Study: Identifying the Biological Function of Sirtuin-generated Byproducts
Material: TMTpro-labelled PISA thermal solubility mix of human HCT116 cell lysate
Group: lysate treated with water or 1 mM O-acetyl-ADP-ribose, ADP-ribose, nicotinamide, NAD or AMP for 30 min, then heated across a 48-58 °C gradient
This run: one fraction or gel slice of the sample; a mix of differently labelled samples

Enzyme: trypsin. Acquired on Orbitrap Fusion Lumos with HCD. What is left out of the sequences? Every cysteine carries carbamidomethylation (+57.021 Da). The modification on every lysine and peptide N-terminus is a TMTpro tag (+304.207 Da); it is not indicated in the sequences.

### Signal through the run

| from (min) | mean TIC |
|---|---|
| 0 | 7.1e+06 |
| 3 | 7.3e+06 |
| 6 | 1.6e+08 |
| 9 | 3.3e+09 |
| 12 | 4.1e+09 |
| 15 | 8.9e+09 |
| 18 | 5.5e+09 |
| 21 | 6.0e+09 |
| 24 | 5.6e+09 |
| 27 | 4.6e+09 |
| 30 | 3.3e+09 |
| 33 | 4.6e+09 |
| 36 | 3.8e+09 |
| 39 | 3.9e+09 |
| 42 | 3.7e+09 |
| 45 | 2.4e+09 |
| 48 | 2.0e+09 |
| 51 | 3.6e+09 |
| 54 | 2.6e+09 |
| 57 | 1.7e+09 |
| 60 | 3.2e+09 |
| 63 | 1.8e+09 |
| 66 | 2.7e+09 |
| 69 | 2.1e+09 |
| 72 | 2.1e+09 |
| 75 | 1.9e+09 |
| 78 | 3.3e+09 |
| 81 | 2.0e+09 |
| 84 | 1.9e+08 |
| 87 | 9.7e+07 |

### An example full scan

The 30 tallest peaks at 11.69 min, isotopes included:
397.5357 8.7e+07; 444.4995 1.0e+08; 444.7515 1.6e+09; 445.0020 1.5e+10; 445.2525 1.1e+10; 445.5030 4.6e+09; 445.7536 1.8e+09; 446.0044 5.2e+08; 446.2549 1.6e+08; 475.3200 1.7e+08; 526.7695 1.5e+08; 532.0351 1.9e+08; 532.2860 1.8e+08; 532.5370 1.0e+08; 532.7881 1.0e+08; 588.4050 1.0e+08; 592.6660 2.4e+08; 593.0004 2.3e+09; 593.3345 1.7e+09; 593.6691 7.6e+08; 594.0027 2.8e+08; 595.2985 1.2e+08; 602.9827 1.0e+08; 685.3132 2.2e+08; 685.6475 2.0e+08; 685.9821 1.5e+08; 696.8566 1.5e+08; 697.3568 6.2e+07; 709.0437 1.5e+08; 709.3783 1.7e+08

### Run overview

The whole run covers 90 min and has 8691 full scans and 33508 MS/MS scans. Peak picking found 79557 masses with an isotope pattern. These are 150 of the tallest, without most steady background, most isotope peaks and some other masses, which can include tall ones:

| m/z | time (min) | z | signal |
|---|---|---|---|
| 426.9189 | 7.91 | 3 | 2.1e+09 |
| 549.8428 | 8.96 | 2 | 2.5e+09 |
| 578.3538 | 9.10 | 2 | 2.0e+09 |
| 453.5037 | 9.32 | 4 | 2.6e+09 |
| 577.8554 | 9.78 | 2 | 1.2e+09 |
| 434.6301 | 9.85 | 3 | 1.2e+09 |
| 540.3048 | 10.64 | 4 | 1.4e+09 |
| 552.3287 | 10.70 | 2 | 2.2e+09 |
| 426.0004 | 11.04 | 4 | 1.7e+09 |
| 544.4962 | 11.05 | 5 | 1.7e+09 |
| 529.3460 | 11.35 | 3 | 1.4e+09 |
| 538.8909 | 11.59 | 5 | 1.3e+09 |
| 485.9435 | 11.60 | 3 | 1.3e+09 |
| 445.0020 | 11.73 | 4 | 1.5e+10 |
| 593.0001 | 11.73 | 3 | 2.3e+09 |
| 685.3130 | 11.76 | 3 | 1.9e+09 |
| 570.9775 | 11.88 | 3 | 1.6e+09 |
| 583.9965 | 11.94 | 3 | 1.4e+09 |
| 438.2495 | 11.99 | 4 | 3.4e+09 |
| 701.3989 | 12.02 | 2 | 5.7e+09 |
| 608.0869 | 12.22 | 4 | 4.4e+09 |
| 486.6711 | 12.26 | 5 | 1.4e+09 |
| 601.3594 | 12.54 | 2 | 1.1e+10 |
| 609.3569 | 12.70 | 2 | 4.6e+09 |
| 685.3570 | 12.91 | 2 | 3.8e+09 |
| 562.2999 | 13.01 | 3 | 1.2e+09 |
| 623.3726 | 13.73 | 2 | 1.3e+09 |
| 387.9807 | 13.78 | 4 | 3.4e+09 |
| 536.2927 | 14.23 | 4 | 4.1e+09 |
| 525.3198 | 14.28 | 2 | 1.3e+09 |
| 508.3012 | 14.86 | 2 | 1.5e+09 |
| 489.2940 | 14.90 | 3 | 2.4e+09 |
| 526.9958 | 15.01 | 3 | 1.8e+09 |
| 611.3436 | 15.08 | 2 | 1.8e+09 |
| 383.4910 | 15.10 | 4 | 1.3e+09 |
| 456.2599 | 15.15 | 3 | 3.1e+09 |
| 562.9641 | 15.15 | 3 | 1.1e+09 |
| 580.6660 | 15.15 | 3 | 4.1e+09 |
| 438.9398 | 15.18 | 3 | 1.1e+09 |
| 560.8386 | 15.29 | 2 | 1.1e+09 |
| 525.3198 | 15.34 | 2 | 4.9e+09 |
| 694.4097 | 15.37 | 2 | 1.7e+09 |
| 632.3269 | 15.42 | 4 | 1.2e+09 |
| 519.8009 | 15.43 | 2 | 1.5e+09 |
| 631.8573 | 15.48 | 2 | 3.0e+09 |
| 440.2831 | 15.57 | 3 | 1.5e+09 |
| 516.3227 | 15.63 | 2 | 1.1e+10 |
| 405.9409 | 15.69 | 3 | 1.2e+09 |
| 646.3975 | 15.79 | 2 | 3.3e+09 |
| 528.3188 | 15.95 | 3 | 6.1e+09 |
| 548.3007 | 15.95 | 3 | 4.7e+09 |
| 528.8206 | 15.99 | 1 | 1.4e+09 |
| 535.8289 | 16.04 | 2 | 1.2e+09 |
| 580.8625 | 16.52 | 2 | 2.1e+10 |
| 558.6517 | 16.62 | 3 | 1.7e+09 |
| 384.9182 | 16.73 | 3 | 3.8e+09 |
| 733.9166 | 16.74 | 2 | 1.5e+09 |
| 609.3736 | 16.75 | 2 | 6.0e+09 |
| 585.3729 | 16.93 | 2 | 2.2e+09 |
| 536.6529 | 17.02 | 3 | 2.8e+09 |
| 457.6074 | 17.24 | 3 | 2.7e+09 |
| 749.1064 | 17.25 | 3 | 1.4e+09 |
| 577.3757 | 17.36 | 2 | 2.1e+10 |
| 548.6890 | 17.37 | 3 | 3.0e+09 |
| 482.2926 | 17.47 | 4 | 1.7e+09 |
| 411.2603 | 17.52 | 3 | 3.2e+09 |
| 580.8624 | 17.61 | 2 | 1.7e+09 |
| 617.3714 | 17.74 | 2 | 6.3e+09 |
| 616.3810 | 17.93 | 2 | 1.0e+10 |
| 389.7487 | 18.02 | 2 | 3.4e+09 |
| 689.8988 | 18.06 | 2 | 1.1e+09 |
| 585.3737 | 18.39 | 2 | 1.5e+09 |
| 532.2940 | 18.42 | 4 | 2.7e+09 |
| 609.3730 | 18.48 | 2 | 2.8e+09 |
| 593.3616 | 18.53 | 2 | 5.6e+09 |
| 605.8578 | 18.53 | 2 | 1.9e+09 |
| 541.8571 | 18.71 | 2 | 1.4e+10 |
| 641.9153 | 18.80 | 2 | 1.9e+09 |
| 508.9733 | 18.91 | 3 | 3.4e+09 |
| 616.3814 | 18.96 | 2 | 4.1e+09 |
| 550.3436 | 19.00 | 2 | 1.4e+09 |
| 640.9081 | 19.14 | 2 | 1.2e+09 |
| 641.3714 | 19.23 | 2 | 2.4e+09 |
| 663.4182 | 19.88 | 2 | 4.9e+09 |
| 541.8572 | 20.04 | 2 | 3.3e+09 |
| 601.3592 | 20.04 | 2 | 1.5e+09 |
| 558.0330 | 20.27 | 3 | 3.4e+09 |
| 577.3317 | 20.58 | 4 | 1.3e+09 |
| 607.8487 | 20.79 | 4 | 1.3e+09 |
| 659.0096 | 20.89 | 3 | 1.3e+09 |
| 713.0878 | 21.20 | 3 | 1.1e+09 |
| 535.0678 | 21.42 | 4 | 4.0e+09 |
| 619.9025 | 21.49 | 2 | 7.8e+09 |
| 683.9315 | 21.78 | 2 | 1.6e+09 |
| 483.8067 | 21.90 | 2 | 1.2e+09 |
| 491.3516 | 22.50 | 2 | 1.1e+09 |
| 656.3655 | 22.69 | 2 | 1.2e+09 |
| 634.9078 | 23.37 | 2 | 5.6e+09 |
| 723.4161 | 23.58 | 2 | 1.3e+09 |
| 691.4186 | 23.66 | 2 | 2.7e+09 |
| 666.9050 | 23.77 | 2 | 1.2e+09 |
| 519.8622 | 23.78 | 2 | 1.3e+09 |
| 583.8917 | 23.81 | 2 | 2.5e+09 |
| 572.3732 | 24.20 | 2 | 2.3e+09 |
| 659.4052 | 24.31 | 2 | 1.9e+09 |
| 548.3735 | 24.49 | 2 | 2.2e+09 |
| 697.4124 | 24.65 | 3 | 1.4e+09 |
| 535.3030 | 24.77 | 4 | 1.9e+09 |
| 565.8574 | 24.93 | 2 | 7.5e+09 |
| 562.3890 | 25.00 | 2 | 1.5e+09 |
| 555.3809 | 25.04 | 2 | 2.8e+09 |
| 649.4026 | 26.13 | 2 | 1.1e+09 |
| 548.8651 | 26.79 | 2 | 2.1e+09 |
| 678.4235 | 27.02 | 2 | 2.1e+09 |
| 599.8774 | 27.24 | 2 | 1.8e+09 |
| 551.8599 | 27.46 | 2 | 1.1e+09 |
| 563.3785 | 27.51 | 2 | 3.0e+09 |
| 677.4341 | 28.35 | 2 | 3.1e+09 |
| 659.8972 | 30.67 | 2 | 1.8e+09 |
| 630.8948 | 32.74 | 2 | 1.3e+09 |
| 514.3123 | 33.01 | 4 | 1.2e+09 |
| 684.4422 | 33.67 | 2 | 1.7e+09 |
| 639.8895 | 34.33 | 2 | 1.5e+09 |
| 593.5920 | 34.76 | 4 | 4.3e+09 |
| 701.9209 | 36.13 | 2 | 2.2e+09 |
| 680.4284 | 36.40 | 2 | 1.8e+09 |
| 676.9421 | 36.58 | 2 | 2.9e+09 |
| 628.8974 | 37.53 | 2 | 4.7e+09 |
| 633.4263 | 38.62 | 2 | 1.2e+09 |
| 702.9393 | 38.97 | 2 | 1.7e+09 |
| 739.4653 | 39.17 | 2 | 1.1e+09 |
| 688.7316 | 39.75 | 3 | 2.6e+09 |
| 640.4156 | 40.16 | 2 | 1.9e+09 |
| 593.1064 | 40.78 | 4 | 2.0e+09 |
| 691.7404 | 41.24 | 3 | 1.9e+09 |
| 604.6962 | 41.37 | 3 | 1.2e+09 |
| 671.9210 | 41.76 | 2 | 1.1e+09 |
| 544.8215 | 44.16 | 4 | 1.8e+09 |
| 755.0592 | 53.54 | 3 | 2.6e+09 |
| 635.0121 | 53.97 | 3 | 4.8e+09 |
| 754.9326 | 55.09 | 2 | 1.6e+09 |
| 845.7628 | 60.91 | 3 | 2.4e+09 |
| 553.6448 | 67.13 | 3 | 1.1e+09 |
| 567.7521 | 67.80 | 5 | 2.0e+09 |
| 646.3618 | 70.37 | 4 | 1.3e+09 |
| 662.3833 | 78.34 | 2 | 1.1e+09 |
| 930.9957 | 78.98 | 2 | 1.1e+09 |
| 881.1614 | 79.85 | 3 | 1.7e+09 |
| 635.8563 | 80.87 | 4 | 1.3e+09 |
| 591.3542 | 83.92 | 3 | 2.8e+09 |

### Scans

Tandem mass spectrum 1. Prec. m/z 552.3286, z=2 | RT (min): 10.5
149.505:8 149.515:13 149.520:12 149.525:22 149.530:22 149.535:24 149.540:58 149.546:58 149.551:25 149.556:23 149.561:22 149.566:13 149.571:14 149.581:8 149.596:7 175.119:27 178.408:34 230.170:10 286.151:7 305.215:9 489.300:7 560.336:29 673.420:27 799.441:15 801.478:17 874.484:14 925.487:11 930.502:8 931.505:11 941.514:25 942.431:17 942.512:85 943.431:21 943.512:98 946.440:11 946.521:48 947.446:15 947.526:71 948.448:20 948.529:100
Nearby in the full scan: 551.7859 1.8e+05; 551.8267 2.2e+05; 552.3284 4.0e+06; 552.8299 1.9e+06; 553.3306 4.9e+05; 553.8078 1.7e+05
Suggested sequence: PSAIQQR
Assignment confidence: 70%
From: Eukaryotic initiation factor 4A-I (EIF4A1, P60842) (or a close relative), if the peptide is right
Peak annotations:
ion	m/z
b3+	560.336
y1+	175.119
b4+	673.420
b5+	801.478
whole tag	305.215
b2+	489.300
y2-NH3+	286.151

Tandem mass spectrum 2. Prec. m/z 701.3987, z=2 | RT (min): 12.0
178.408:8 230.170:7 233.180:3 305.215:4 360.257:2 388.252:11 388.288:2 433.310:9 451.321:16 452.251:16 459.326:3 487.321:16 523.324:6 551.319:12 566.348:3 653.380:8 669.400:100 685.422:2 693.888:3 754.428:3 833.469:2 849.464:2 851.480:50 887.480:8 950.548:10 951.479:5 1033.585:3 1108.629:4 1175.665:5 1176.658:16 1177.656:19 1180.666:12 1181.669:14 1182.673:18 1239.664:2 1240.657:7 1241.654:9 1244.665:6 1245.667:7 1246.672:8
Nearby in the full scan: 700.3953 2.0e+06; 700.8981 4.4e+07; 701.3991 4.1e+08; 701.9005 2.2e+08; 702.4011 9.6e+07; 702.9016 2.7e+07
Suggested sequence: M[Oxidation]VPTSDK
Assignment confidence: 99%
From: Elongation factor 2 (EEF2, P13639)
Peak annotations:
ion	m/z
precursor-CH4SO++	669.400
y5+	851.480
b2-CH4SO+	487.321
y1+	451.321
b1+	452.251
b2+	551.319
y6+	950.548
y1-H2O+	433.310
b6-CH4SO+	887.480
y3+	653.380
a2+	523.324
b6+	951.479
whole tag	305.215
y2+	566.348
y4+	754.428
y5-H2O+	833.469
b4-CH4SO+	685.422

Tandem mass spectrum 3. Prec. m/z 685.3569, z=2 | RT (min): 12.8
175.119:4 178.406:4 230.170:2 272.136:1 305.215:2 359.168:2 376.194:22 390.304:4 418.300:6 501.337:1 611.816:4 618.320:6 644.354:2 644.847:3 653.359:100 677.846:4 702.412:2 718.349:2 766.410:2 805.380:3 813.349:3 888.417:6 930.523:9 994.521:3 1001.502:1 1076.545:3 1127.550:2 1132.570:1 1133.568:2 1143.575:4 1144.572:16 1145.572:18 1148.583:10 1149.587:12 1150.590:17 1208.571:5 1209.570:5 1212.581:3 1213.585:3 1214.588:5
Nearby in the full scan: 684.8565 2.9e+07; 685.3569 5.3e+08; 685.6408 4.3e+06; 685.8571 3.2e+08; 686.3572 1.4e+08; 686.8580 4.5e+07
Suggested sequence: LM[Oxidation]SNLDSNR
Assignment confidence: 99%
From: Protein S100-A4 (S100A4, P26447)
Peak annotations:
ion	m/z
precursor-CH4SO++	653.359
y3+	376.194
b6-CH4SO+	930.523
y8-CH4SO+	888.417
b1+	418.300
a1+	390.304
y1+	175.119
y7+	805.380
b6+	994.521
y6+	718.349
b4-CH4SO+	702.412
b4+	766.410
y3-NH3+	359.168
whole tag	305.215
y2-NH3+	272.136
b2-CH4SO+	501.337

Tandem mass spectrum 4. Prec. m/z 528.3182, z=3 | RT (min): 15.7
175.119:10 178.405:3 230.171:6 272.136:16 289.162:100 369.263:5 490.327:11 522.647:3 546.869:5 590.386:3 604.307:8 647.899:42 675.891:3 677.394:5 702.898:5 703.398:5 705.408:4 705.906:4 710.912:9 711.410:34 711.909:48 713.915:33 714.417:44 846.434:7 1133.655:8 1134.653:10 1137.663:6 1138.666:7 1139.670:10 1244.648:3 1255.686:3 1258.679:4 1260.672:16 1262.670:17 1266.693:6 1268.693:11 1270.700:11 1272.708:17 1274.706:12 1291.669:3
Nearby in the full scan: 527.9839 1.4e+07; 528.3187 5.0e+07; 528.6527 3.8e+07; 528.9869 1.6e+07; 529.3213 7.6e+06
Suggested sequence: KLELSDNR
Assignment confidence: 99%
From: Acidic leucine-rich nuclear phosphoprotein 32 family member A (ANP32A, P39687)
Peak annotations:
ion	m/z
y2+	289.162
b6++	647.899
y2-NH3+	272.136
b3++	490.327
y1+	175.119
y5+	604.307
y7+	846.434
b4++	546.869
b1++	369.263
b5++	590.386
precursor-NH3+++	522.647

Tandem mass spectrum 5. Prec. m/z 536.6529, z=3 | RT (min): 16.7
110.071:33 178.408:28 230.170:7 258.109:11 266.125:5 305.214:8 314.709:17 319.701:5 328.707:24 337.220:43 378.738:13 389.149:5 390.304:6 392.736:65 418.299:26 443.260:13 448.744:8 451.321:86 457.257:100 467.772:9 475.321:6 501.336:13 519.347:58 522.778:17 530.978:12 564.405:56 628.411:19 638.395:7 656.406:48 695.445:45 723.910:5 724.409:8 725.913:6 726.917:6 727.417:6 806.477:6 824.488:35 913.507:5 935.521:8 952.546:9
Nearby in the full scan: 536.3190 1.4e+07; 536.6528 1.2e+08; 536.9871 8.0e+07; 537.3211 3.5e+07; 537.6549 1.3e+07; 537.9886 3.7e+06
Suggested sequence: ITHQEMIK
Assignment confidence: 99%
From: Methylthioribulose-1-phosphate dehydratase (APIP, Q96GX9)
Peak annotations:
ion	m/z
b5++	457.257
y1+	451.321
b4++	392.736
b2+	519.347
y2+	564.405
b3+	656.406
y3+	695.445
y4+	824.488
imm. H	110.071
b1+	418.299
b3++	328.707
a3+	628.411
b6++	522.778
b2-H2O+	501.336
precursor-NH3+++	530.978
int QE	258.109
y5-H2O++	467.772
y5+	952.546
y5-NH3+	935.521
whole tag	305.214
b5-NH3++	448.744
b3-H2O+	638.395
y4-H2O+	806.477
a1+	390.304
int HQ	266.125
int QEM	389.149
b5+	913.507
b3-H2O++	319.701

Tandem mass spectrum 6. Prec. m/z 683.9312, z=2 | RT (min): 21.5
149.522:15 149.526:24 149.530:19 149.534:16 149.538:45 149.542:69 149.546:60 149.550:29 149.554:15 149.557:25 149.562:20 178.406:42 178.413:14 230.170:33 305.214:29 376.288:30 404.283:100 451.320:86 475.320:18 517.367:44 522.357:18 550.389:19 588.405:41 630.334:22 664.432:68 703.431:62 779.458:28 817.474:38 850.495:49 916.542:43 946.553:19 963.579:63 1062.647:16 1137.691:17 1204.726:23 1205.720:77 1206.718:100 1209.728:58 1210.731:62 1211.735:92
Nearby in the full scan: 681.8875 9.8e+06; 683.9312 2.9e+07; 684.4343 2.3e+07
Suggested sequence: VIADNVK
Assignment confidence: 99%
From: Triosephosphate isomerase (TPI1, P60174)
Peak annotations:
ion	m/z
b1+	404.283
y1+	451.320
y3+	664.432
y6+	963.579
b4+	703.431
y5+	850.495
b2+	517.367
b6+	916.542
b3+	588.405
b5+	817.474
a1+	376.288
whole tag	305.214
y4+	779.458
y2+	550.389
y6-NH3+	946.553

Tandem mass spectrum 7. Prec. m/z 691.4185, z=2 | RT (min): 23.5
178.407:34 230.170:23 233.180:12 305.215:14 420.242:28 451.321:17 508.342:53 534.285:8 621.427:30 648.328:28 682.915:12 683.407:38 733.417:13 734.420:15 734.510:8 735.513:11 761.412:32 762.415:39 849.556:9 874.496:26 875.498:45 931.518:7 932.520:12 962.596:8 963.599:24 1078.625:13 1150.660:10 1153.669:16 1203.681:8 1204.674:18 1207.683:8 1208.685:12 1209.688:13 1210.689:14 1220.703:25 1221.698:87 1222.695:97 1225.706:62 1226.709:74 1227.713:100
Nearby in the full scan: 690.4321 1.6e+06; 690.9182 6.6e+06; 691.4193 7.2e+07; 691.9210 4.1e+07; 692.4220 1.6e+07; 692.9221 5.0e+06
Suggested sequence: DNNLLGK
Assignment confidence: 99%
From: Heat shock cognate 71 kDa protein (HSPA8, P11142) (or a close relative)
Peak annotations:
ion	m/z
y2+	508.342
b4+	761.412
y3+	621.427
b1+	420.242
b3+	648.328
b5+	874.496
y1+	451.321
whole tag	305.215
a4+	733.417
y4+	734.510
y6+	962.596
b2+	534.285
b6+	931.518

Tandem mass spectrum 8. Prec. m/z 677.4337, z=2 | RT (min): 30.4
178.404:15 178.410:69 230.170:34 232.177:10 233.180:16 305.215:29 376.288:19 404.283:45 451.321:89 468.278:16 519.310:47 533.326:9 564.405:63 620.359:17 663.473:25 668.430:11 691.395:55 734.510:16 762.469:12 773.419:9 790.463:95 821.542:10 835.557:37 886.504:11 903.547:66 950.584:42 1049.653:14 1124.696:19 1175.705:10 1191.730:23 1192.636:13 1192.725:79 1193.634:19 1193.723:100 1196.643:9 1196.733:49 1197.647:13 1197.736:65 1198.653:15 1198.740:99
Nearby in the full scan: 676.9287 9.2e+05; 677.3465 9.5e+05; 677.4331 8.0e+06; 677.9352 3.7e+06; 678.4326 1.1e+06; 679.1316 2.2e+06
Suggested sequence: VDTAVIK
Assignment confidence: 99%
From: Eukaryotic translation initiation factor 4 gamma 3 (EIF4G3, O43432)
Peak annotations:
ion	m/z
b5+	790.463
y1+	451.321
b6+	903.547
y2+	564.405
b4+	691.395
b2+	519.310
b1+	404.283
y6+	950.584
y5+	835.557
whole tag	305.215
y3+	663.473
a1+	376.288
b3+	620.359
y4+	734.510
a5+	762.469
precursor-H2O++	668.430

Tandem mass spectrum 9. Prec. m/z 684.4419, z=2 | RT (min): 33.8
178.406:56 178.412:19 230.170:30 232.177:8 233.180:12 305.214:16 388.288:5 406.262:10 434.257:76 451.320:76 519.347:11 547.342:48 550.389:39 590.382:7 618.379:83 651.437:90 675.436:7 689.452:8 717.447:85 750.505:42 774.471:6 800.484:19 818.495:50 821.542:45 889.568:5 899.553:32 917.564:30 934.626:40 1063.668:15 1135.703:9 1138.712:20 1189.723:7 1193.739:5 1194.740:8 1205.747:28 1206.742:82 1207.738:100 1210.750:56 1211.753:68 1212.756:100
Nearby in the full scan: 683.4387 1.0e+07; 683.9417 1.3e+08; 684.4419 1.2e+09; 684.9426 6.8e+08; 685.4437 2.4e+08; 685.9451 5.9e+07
Suggested sequence: EIAVTVK
Assignment confidence: 99%
From: T-complex protein 1 subunit eta (CCT7, Q99832) (or a close relative)
Peak annotations:
ion	m/z
y3+	651.437
b4+	717.447
b3+	618.379
y1+	451.320
b1+	434.257
b5+	818.495
b2+	547.342
y5+	821.542
y4+	750.505
y6+	934.626
y2+	550.389
b6-H2O+	899.553
b6+	917.564
b5-H2O+	800.484
whole tag	305.214
a2+	519.347
a1+	406.262
a4+	689.452
precursor-H2O++	675.436
a3+	590.382
a6+	889.568

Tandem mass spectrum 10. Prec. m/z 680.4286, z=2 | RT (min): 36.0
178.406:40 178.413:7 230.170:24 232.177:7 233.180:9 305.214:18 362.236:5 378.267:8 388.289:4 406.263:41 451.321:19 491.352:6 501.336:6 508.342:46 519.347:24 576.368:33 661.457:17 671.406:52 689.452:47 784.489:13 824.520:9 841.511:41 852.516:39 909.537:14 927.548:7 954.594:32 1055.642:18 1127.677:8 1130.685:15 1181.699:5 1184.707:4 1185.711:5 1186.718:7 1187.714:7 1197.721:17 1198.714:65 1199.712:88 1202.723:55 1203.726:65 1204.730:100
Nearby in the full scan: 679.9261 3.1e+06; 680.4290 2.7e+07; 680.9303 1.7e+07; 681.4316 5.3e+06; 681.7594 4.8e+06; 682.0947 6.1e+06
Suggested sequence: TLGLYGK
Assignment confidence: 50%
Not ruled out: TLGIYGK (50%)
Leucine and isoleucine cannot be told apart here.
From: Galectin-8 (LGALS8, O00214) (or a close relative)
Peak annotations under the best match:
ion	m/z
y3+	671.406
b4+	689.452
y2+	508.342
b1+	406.263
y5+	841.511
b5+	852.516
b3+	576.368
y6+	954.594
b2+	519.347
y1+	451.321
whole tag	305.214
a4+	661.457
b6+	909.537
y4+	784.489
a5+	824.520
a1+	378.267
a2+	491.352
b2-H2O+	501.336

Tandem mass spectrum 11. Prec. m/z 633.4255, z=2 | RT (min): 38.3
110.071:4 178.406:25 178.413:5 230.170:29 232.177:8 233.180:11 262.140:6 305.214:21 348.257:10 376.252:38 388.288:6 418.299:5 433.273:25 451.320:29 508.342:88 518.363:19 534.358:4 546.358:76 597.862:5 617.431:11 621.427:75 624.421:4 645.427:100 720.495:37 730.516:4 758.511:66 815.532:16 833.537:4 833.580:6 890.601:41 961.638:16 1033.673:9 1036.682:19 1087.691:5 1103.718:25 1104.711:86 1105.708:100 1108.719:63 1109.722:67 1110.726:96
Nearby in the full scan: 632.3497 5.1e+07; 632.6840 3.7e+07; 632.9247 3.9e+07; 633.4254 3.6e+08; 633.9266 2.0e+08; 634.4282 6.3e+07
Suggested sequence: AGLVIGK
Assignment confidence: 99%
From: Far upstream element-binding protein 1 (FUBP1, Q96AE4) (or a close relative)
Peak annotations:
ion	m/z
b4+	645.427
y2+	508.342
b3+	546.358
y3+	621.427
b5+	758.511
y6+	890.601
b1+	376.252
y4+	720.495
y1+	451.320
b2+	433.273
whole tag	305.214
a3+	518.363
b6+	815.532
a4+	617.431
a1+	348.257
y5+	833.580
a5+	730.516
precursor-H2O++	624.421

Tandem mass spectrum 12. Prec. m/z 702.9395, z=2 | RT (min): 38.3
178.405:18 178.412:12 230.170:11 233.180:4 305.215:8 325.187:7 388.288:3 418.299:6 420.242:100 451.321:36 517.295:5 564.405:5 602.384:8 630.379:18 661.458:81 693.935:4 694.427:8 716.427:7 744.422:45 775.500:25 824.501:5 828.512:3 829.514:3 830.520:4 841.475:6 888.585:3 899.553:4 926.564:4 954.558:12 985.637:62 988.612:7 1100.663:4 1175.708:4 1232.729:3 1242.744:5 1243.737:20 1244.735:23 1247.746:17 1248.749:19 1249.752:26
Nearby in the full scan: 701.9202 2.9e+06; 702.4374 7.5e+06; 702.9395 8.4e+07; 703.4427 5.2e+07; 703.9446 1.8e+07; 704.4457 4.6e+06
Suggested sequence: DPLNPIK
Assignment confidence: 99%
From: Inorganic pyrophosphatase (PPA1, Q15181)
Peak annotations:
ion	m/z
b1+	420.242
y3+	661.458
y6+	985.637
b4+	744.422
y1+	451.321
y4+	775.500
b3+	630.379
b6+	954.558
whole tag	305.215
precursor-NH3++	694.427
a3+	602.384
int PLN	325.187
a4+	716.427
b5+	841.475
y2+	564.405
b2+	517.295
precursor-H2O++	693.935
a6+	926.564
y5+	888.585

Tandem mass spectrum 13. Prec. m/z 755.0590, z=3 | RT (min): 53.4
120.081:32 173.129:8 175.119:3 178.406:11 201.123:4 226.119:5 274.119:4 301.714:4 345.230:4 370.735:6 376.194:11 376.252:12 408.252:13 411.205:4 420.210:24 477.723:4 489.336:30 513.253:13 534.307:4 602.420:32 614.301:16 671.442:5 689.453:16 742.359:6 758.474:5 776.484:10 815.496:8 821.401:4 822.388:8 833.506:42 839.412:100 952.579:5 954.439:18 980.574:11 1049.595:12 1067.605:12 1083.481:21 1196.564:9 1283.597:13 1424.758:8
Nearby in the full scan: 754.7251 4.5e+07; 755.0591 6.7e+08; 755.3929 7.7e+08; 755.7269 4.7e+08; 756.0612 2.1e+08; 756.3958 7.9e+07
Suggested sequence: ALLSSGFSLEDPQTHSNR
Assignment confidence: 99%
From: Heat shock protein HSP 90-beta (HSP90AB1, P08238)
Peak annotations:
ion	m/z
y7+	839.412
b6+	833.506
imm. F	120.081
b3+	602.420
b2+	489.336
y7++	420.210
y9+	1083.481
y8+	954.439
y5+	614.301
b4+	689.453
y4+	513.253
y11+	1283.597
b8-H2O+	1049.595
b8+	1067.605
b1+	376.252
y3+	376.194
b7+	980.574
b5+	776.484
y10+	1196.564
int LS-CO	173.129
b6-H2O+	815.496
b11+	1424.758
y7-NH3+	822.388
y6+	742.359
int PQ	226.119
b4-H2O+	671.442
a7+	952.579
b5-H2O+	758.474
int LS	201.123
y7-H2O+	821.401
y8++	477.723
y7-H2O++	411.205
y1+	175.119

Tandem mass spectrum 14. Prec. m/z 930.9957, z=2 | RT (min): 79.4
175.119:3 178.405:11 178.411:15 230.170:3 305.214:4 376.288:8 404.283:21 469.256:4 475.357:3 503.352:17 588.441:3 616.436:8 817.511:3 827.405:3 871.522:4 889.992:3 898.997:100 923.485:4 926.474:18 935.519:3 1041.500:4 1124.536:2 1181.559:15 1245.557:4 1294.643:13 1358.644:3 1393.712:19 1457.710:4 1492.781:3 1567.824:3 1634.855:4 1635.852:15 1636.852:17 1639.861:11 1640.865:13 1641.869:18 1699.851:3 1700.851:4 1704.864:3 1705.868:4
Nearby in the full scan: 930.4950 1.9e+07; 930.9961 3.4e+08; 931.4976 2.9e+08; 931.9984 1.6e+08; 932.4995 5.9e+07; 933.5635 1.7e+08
Suggested sequence: VVIGM[Oxidation]DVAASEFFR
Assignment confidence: 99%
From: Alpha-enolase (ENO1, P06733)
Peak annotations:
ion	m/z
precursor-CH4SO++	898.997
b1+	404.283
y13-CH4SO+	1393.712
y8+	926.474
b2+	503.352
y11-CH4SO+	1181.559
y12-CH4SO+	1294.643
b3+	616.436
a1+	376.288
y3+	469.256
y13+	1457.710
y9+	1041.500
b6-CH4SO+	871.522
whole tag	305.214
y11+	1245.557
a3+	588.441
y1+	175.119
a2+	475.357
y7+	827.405
b6+	935.519
y12+	1358.644
y10-CH4SO+	1124.536

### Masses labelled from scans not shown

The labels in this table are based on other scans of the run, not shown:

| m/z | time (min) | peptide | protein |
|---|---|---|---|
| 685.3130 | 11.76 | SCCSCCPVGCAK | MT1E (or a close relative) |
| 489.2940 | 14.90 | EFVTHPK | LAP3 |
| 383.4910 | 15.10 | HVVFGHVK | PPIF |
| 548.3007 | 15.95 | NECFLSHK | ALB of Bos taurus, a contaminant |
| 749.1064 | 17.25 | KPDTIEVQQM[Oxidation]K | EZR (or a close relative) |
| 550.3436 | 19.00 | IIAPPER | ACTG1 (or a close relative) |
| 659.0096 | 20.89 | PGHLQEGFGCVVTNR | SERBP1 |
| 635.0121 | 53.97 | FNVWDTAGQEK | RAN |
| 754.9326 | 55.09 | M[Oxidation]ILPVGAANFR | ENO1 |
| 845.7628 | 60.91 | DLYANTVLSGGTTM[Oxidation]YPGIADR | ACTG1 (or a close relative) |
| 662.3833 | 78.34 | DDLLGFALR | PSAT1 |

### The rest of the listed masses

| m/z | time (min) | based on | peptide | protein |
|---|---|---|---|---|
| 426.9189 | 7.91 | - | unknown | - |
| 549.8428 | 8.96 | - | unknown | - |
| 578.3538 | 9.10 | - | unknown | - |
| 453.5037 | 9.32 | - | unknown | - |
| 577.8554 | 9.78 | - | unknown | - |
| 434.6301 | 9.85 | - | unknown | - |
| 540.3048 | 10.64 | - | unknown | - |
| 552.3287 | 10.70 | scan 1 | PSAIQQR (uncertain) | EIF4A1 (or a close relative), if the peptide is right |
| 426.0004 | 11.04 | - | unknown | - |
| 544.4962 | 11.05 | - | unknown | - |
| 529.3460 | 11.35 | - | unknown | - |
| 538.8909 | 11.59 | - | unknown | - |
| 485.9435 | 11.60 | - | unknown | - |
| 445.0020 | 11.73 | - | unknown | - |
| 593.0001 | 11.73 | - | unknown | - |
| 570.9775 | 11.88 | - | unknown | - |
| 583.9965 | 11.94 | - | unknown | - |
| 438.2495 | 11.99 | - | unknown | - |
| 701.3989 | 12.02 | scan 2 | M[Oxidation]VPTSDK | EEF2 |
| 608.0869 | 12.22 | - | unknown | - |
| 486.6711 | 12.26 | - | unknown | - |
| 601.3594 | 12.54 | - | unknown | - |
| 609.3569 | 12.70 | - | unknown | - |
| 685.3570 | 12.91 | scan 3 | LM[Oxidation]SNLDSNR | S100A4 |
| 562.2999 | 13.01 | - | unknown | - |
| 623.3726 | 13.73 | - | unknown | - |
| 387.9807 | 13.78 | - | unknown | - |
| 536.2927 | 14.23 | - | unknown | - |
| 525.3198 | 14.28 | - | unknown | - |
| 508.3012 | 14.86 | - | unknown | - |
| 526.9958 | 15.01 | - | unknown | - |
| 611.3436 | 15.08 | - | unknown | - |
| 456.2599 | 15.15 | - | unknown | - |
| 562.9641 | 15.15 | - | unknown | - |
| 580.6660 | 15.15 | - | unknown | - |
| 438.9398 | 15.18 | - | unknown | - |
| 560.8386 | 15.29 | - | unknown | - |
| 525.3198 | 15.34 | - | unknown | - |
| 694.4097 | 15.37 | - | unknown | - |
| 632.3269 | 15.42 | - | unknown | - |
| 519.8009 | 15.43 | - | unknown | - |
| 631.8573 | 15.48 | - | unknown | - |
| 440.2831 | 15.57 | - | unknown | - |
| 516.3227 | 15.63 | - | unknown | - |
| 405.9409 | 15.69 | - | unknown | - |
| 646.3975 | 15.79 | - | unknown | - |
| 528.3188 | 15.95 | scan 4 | KLELSDNR | ANP32A |
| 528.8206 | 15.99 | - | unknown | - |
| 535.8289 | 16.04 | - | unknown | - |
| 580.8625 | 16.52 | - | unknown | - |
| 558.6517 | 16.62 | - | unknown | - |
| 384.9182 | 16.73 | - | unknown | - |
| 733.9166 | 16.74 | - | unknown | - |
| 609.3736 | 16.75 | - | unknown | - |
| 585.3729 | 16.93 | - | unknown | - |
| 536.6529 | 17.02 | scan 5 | ITHQEMIK | APIP |
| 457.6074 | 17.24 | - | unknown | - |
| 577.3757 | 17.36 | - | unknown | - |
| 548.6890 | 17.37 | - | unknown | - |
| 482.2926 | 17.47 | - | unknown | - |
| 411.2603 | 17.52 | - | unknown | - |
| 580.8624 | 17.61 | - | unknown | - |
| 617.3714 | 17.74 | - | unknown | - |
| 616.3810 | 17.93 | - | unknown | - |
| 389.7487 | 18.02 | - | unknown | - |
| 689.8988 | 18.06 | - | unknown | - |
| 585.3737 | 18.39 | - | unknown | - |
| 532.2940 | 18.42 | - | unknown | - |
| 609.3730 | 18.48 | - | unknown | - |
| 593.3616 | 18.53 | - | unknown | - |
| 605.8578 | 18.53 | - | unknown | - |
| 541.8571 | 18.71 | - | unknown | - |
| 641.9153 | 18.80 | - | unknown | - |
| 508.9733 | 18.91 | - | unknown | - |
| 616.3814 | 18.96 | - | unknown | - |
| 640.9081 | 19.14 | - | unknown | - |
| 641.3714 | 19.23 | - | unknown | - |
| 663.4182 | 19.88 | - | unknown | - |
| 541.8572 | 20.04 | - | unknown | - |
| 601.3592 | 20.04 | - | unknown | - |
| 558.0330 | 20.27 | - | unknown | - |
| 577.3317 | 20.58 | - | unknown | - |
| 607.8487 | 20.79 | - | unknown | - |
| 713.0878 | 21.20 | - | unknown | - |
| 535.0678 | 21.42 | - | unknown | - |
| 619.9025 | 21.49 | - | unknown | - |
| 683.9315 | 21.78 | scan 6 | VIADNVK | TPI1 |
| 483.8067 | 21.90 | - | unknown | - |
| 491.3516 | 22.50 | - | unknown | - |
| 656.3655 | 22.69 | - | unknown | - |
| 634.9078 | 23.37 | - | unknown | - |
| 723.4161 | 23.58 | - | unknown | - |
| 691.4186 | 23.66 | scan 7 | DNNLLGK | HSPA8 (or a close relative) |
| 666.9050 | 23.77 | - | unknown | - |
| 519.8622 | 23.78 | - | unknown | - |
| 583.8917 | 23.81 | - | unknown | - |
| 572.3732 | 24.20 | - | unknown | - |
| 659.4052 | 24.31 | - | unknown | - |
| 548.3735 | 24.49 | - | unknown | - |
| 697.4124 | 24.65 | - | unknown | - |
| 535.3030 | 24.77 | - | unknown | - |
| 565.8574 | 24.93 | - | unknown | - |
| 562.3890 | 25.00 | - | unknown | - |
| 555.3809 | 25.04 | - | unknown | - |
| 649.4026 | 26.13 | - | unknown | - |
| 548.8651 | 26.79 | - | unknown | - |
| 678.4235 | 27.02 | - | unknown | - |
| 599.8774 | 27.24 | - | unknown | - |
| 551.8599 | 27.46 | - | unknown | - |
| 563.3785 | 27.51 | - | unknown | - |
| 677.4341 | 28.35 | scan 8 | VDTAVIK | EIF4G3 |
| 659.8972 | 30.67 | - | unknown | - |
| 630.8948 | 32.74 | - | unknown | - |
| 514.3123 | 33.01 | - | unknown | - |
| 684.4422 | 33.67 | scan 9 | EIAVTVK | CCT7 (or a close relative) |
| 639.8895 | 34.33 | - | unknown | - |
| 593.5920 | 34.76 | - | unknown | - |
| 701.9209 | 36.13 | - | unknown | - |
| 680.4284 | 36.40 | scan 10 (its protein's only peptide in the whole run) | TLGLYGK (I or L uncertain) | LGALS8 (or a close relative) (rests on one peptide) |
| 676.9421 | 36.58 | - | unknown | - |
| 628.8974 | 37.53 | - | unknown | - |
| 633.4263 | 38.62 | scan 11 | AGLVIGK | FUBP1 (or a close relative) |
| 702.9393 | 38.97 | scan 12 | DPLNPIK | PPA1 |
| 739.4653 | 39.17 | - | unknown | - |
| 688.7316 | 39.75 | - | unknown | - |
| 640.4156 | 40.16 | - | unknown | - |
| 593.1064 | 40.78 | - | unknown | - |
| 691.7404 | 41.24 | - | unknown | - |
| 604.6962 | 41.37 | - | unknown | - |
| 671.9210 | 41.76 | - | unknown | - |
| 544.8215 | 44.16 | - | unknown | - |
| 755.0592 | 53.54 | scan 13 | ALLSSGFSLEDPQTHSNR | HSP90AB1 |
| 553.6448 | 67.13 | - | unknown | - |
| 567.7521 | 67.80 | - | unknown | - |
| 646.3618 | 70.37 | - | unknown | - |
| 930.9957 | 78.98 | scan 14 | VVIGM[Oxidation]DVAASEFFR | ENO1 |
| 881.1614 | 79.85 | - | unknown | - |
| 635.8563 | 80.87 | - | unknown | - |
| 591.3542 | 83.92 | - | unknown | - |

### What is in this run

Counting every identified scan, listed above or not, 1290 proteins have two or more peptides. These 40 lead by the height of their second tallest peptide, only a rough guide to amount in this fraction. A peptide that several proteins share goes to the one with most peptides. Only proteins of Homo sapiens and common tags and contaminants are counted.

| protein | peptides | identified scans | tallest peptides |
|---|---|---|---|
| Actin, cytoplasmic 2 (ACTG1, P63261) | 24 | 85 | 2.4e+09 1.4e+09 1.0e+09 |
| Alpha-enolase (ENO1, P06733) | 19 | 37 | 1.6e+09 1.1e+09 3.6e+08 |
| Heat shock protein HSP 90-beta (HSP90AB1, P08238) | 30 | 47 | 2.6e+09 9.4e+08 1.4e+08 |
| Albumin (ALB, P02769, Bos taurus), a common contaminant | 15 | 21 | 4.7e+09 7.2e+08 3.2e+08 |
| Elongation factor 2 (EEF2, P13639) | 22 | 38 | 5.7e+09 6.7e+08 3.7e+08 |
| T-complex protein 1 subunit eta (CCT7, Q99832) | 20 | 40 | 1.7e+09 6.2e+08 3.8e+08 |
| Peroxiredoxin-1 (PRDX1, Q06830) | 9 | 23 | 4.9e+09 5.8e+08 2.5e+07 |
| DNA damage-binding protein 1 (DDB1, Q16531) | 15 | 23 | 7.4e+08 5.7e+08 1.5e+08 |
| Phosphoserine aminotransferase (PSAT1, Q9Y617) | 6 | 9 | 1.1e+09 5.7e+08 4.2e+06 |
| EF-hand domain-containing protein D2 (EFHD2, Q96C19) | 2 | 2 | 5.8e+08 4.9e+08 |
| Eukaryotic translation initiation factor 5A-1 (EIF5A, P63241) | 6 | 16 | 2.5e+09 4.3e+08 8.6e+06 |
| Protein disulfide-isomerase A4 (PDIA4, P13667) | 8 | 10 | 5.3e+08 4.1e+08 2.5e+08 |
| Eukaryotic initiation factor 4A-I (EIF4A1, P60842) | 8 | 23 | 2.2e+09 4.0e+08 1.5e+08 |
| Neutral alpha-glucosidase AB (GANAB, Q14697) | 6 | 6 | 5.4e+08 3.8e+08 5.2e+07 |
| Vinculin (VCL, P18206) | 15 | 19 | 9.4e+08 3.3e+08 2.2e+08 |
| Triosephosphate isomerase (TPI1, P60174) | 11 | 20 | 1.6e+09 3.2e+08 1.1e+08 |
| T-complex protein 1 subunit alpha (TCP1, P17987) | 16 | 27 | 3.8e+08 3.1e+08 1.5e+08 |
| Tubulin alpha-1A chain (TUBA1A, Q71U36) (or a close relative) | 16 | 20 | 7.9e+08 3.0e+08 2.2e+08 |
| Ubiquitin-conjugating enzyme E2 variant 1 (UBE2V1, Q13404) | 2 | 2 | 4.8e+08 2.9e+08 |
| Elongation factor 1-alpha 1 (EEF1A1, P68104) (or a close relative) | 13 | 23 | 5.2e+08 2.7e+08 7.8e+07 |
| Far upstream element-binding protein 1 (FUBP1, Q96AE4) | 8 | 15 | 1.2e+09 2.7e+08 1.9e+08 |
| Protein disulfide-isomerase A3 (PDIA3, P30101) | 5 | 6 | 5.2e+08 2.7e+08 1.8e+08 |
| Src substrate cortactin (CTTN, Q14247) | 5 | 6 | 2.8e+08 2.7e+08 1.9e+08 |
| Heat shock cognate 71 kDa protein (HSPA8, P11142) | 21 | 34 | 2.7e+09 2.6e+08 5.3e+07 |
| T-complex protein 1 subunit theta (CCT8, P50990) | 14 | 26 | 3.0e+08 2.6e+08 2.5e+08 |
| Splicing factor 3B subunit 3 (SF3B3, Q15393) | 8 | 9 | 6.2e+08 2.5e+08 2.3e+08 |
| Prostaglandin E synthase 3 (PTGES3, Q15185) | 3 | 3 | 4.9e+08 2.5e+08 2.4e+06 |
| Inosine-5'-monophosphate dehydrogenase 2 (IMPDH2, P12268) | 5 | 12 | 6.0e+08 2.4e+08 1.5e+08 |
| Endoplasmin (HSP90B1, P14625) | 6 | 11 | 3.9e+08 2.4e+08 1.6e+07 |
| Acidic leucine-rich nuclear phosphoprotein 32 family member A (ANP32A, P39687) | 3 | 5 | 6.1e+09 2.2e+08 1.0e+07 |
| Glyceraldehyde-3-phosphate dehydrogenase (GAPDH, P04406) | 25 | 41 | 7.8e+08 2.1e+08 8.8e+07 |
| Heat shock protein HSP 90-alpha (HSP90AA1, P07900) | 16 | 22 | 2.8e+08 2.1e+08 1.3e+08 |
| Actin-related protein 2/3 complex subunit 2 (ARPC2, O15144) | 5 | 7 | 4.2e+08 2.1e+08 6.3e+07 |
| Malignant T-cell-amplified sequence 1 (MCTS1, Q9ULC4) | 3 | 3 | 4.6e+08 2.1e+08 6.8e+05 |
| Aspartate aminotransferase, mitochondrial (GOT2, P00505) | 7 | 9 | 6.3e+08 2.0e+08 6.2e+07 |
| DnaJ homolog subfamily A member 2 (DNAJA2, O60884) | 3 | 4 | 2.4e+08 2.0e+08 2.0e+07 |
| Ribose-phosphate pyrophosphokinase 2 (PRPS2, P11908) | 4 | 6 | 2.9e+08 1.9e+08 9.5e+07 |
| Proteasome subunit alpha type-2 (PSMA2, P25787) | 3 | 6 | 2.0e+08 1.9e+08 5.0e+06 |
| NEDD8-conjugating enzyme Ubc12 (UBE2M, P61081) | 3 | 6 | 5.8e+08 1.9e+08 2.9e+07 |
| Small ribosomal subunit protein uS5 (RPS2, P15880) | 3 | 6 | 4.9e+08 1.9e+08 3.8e+06 |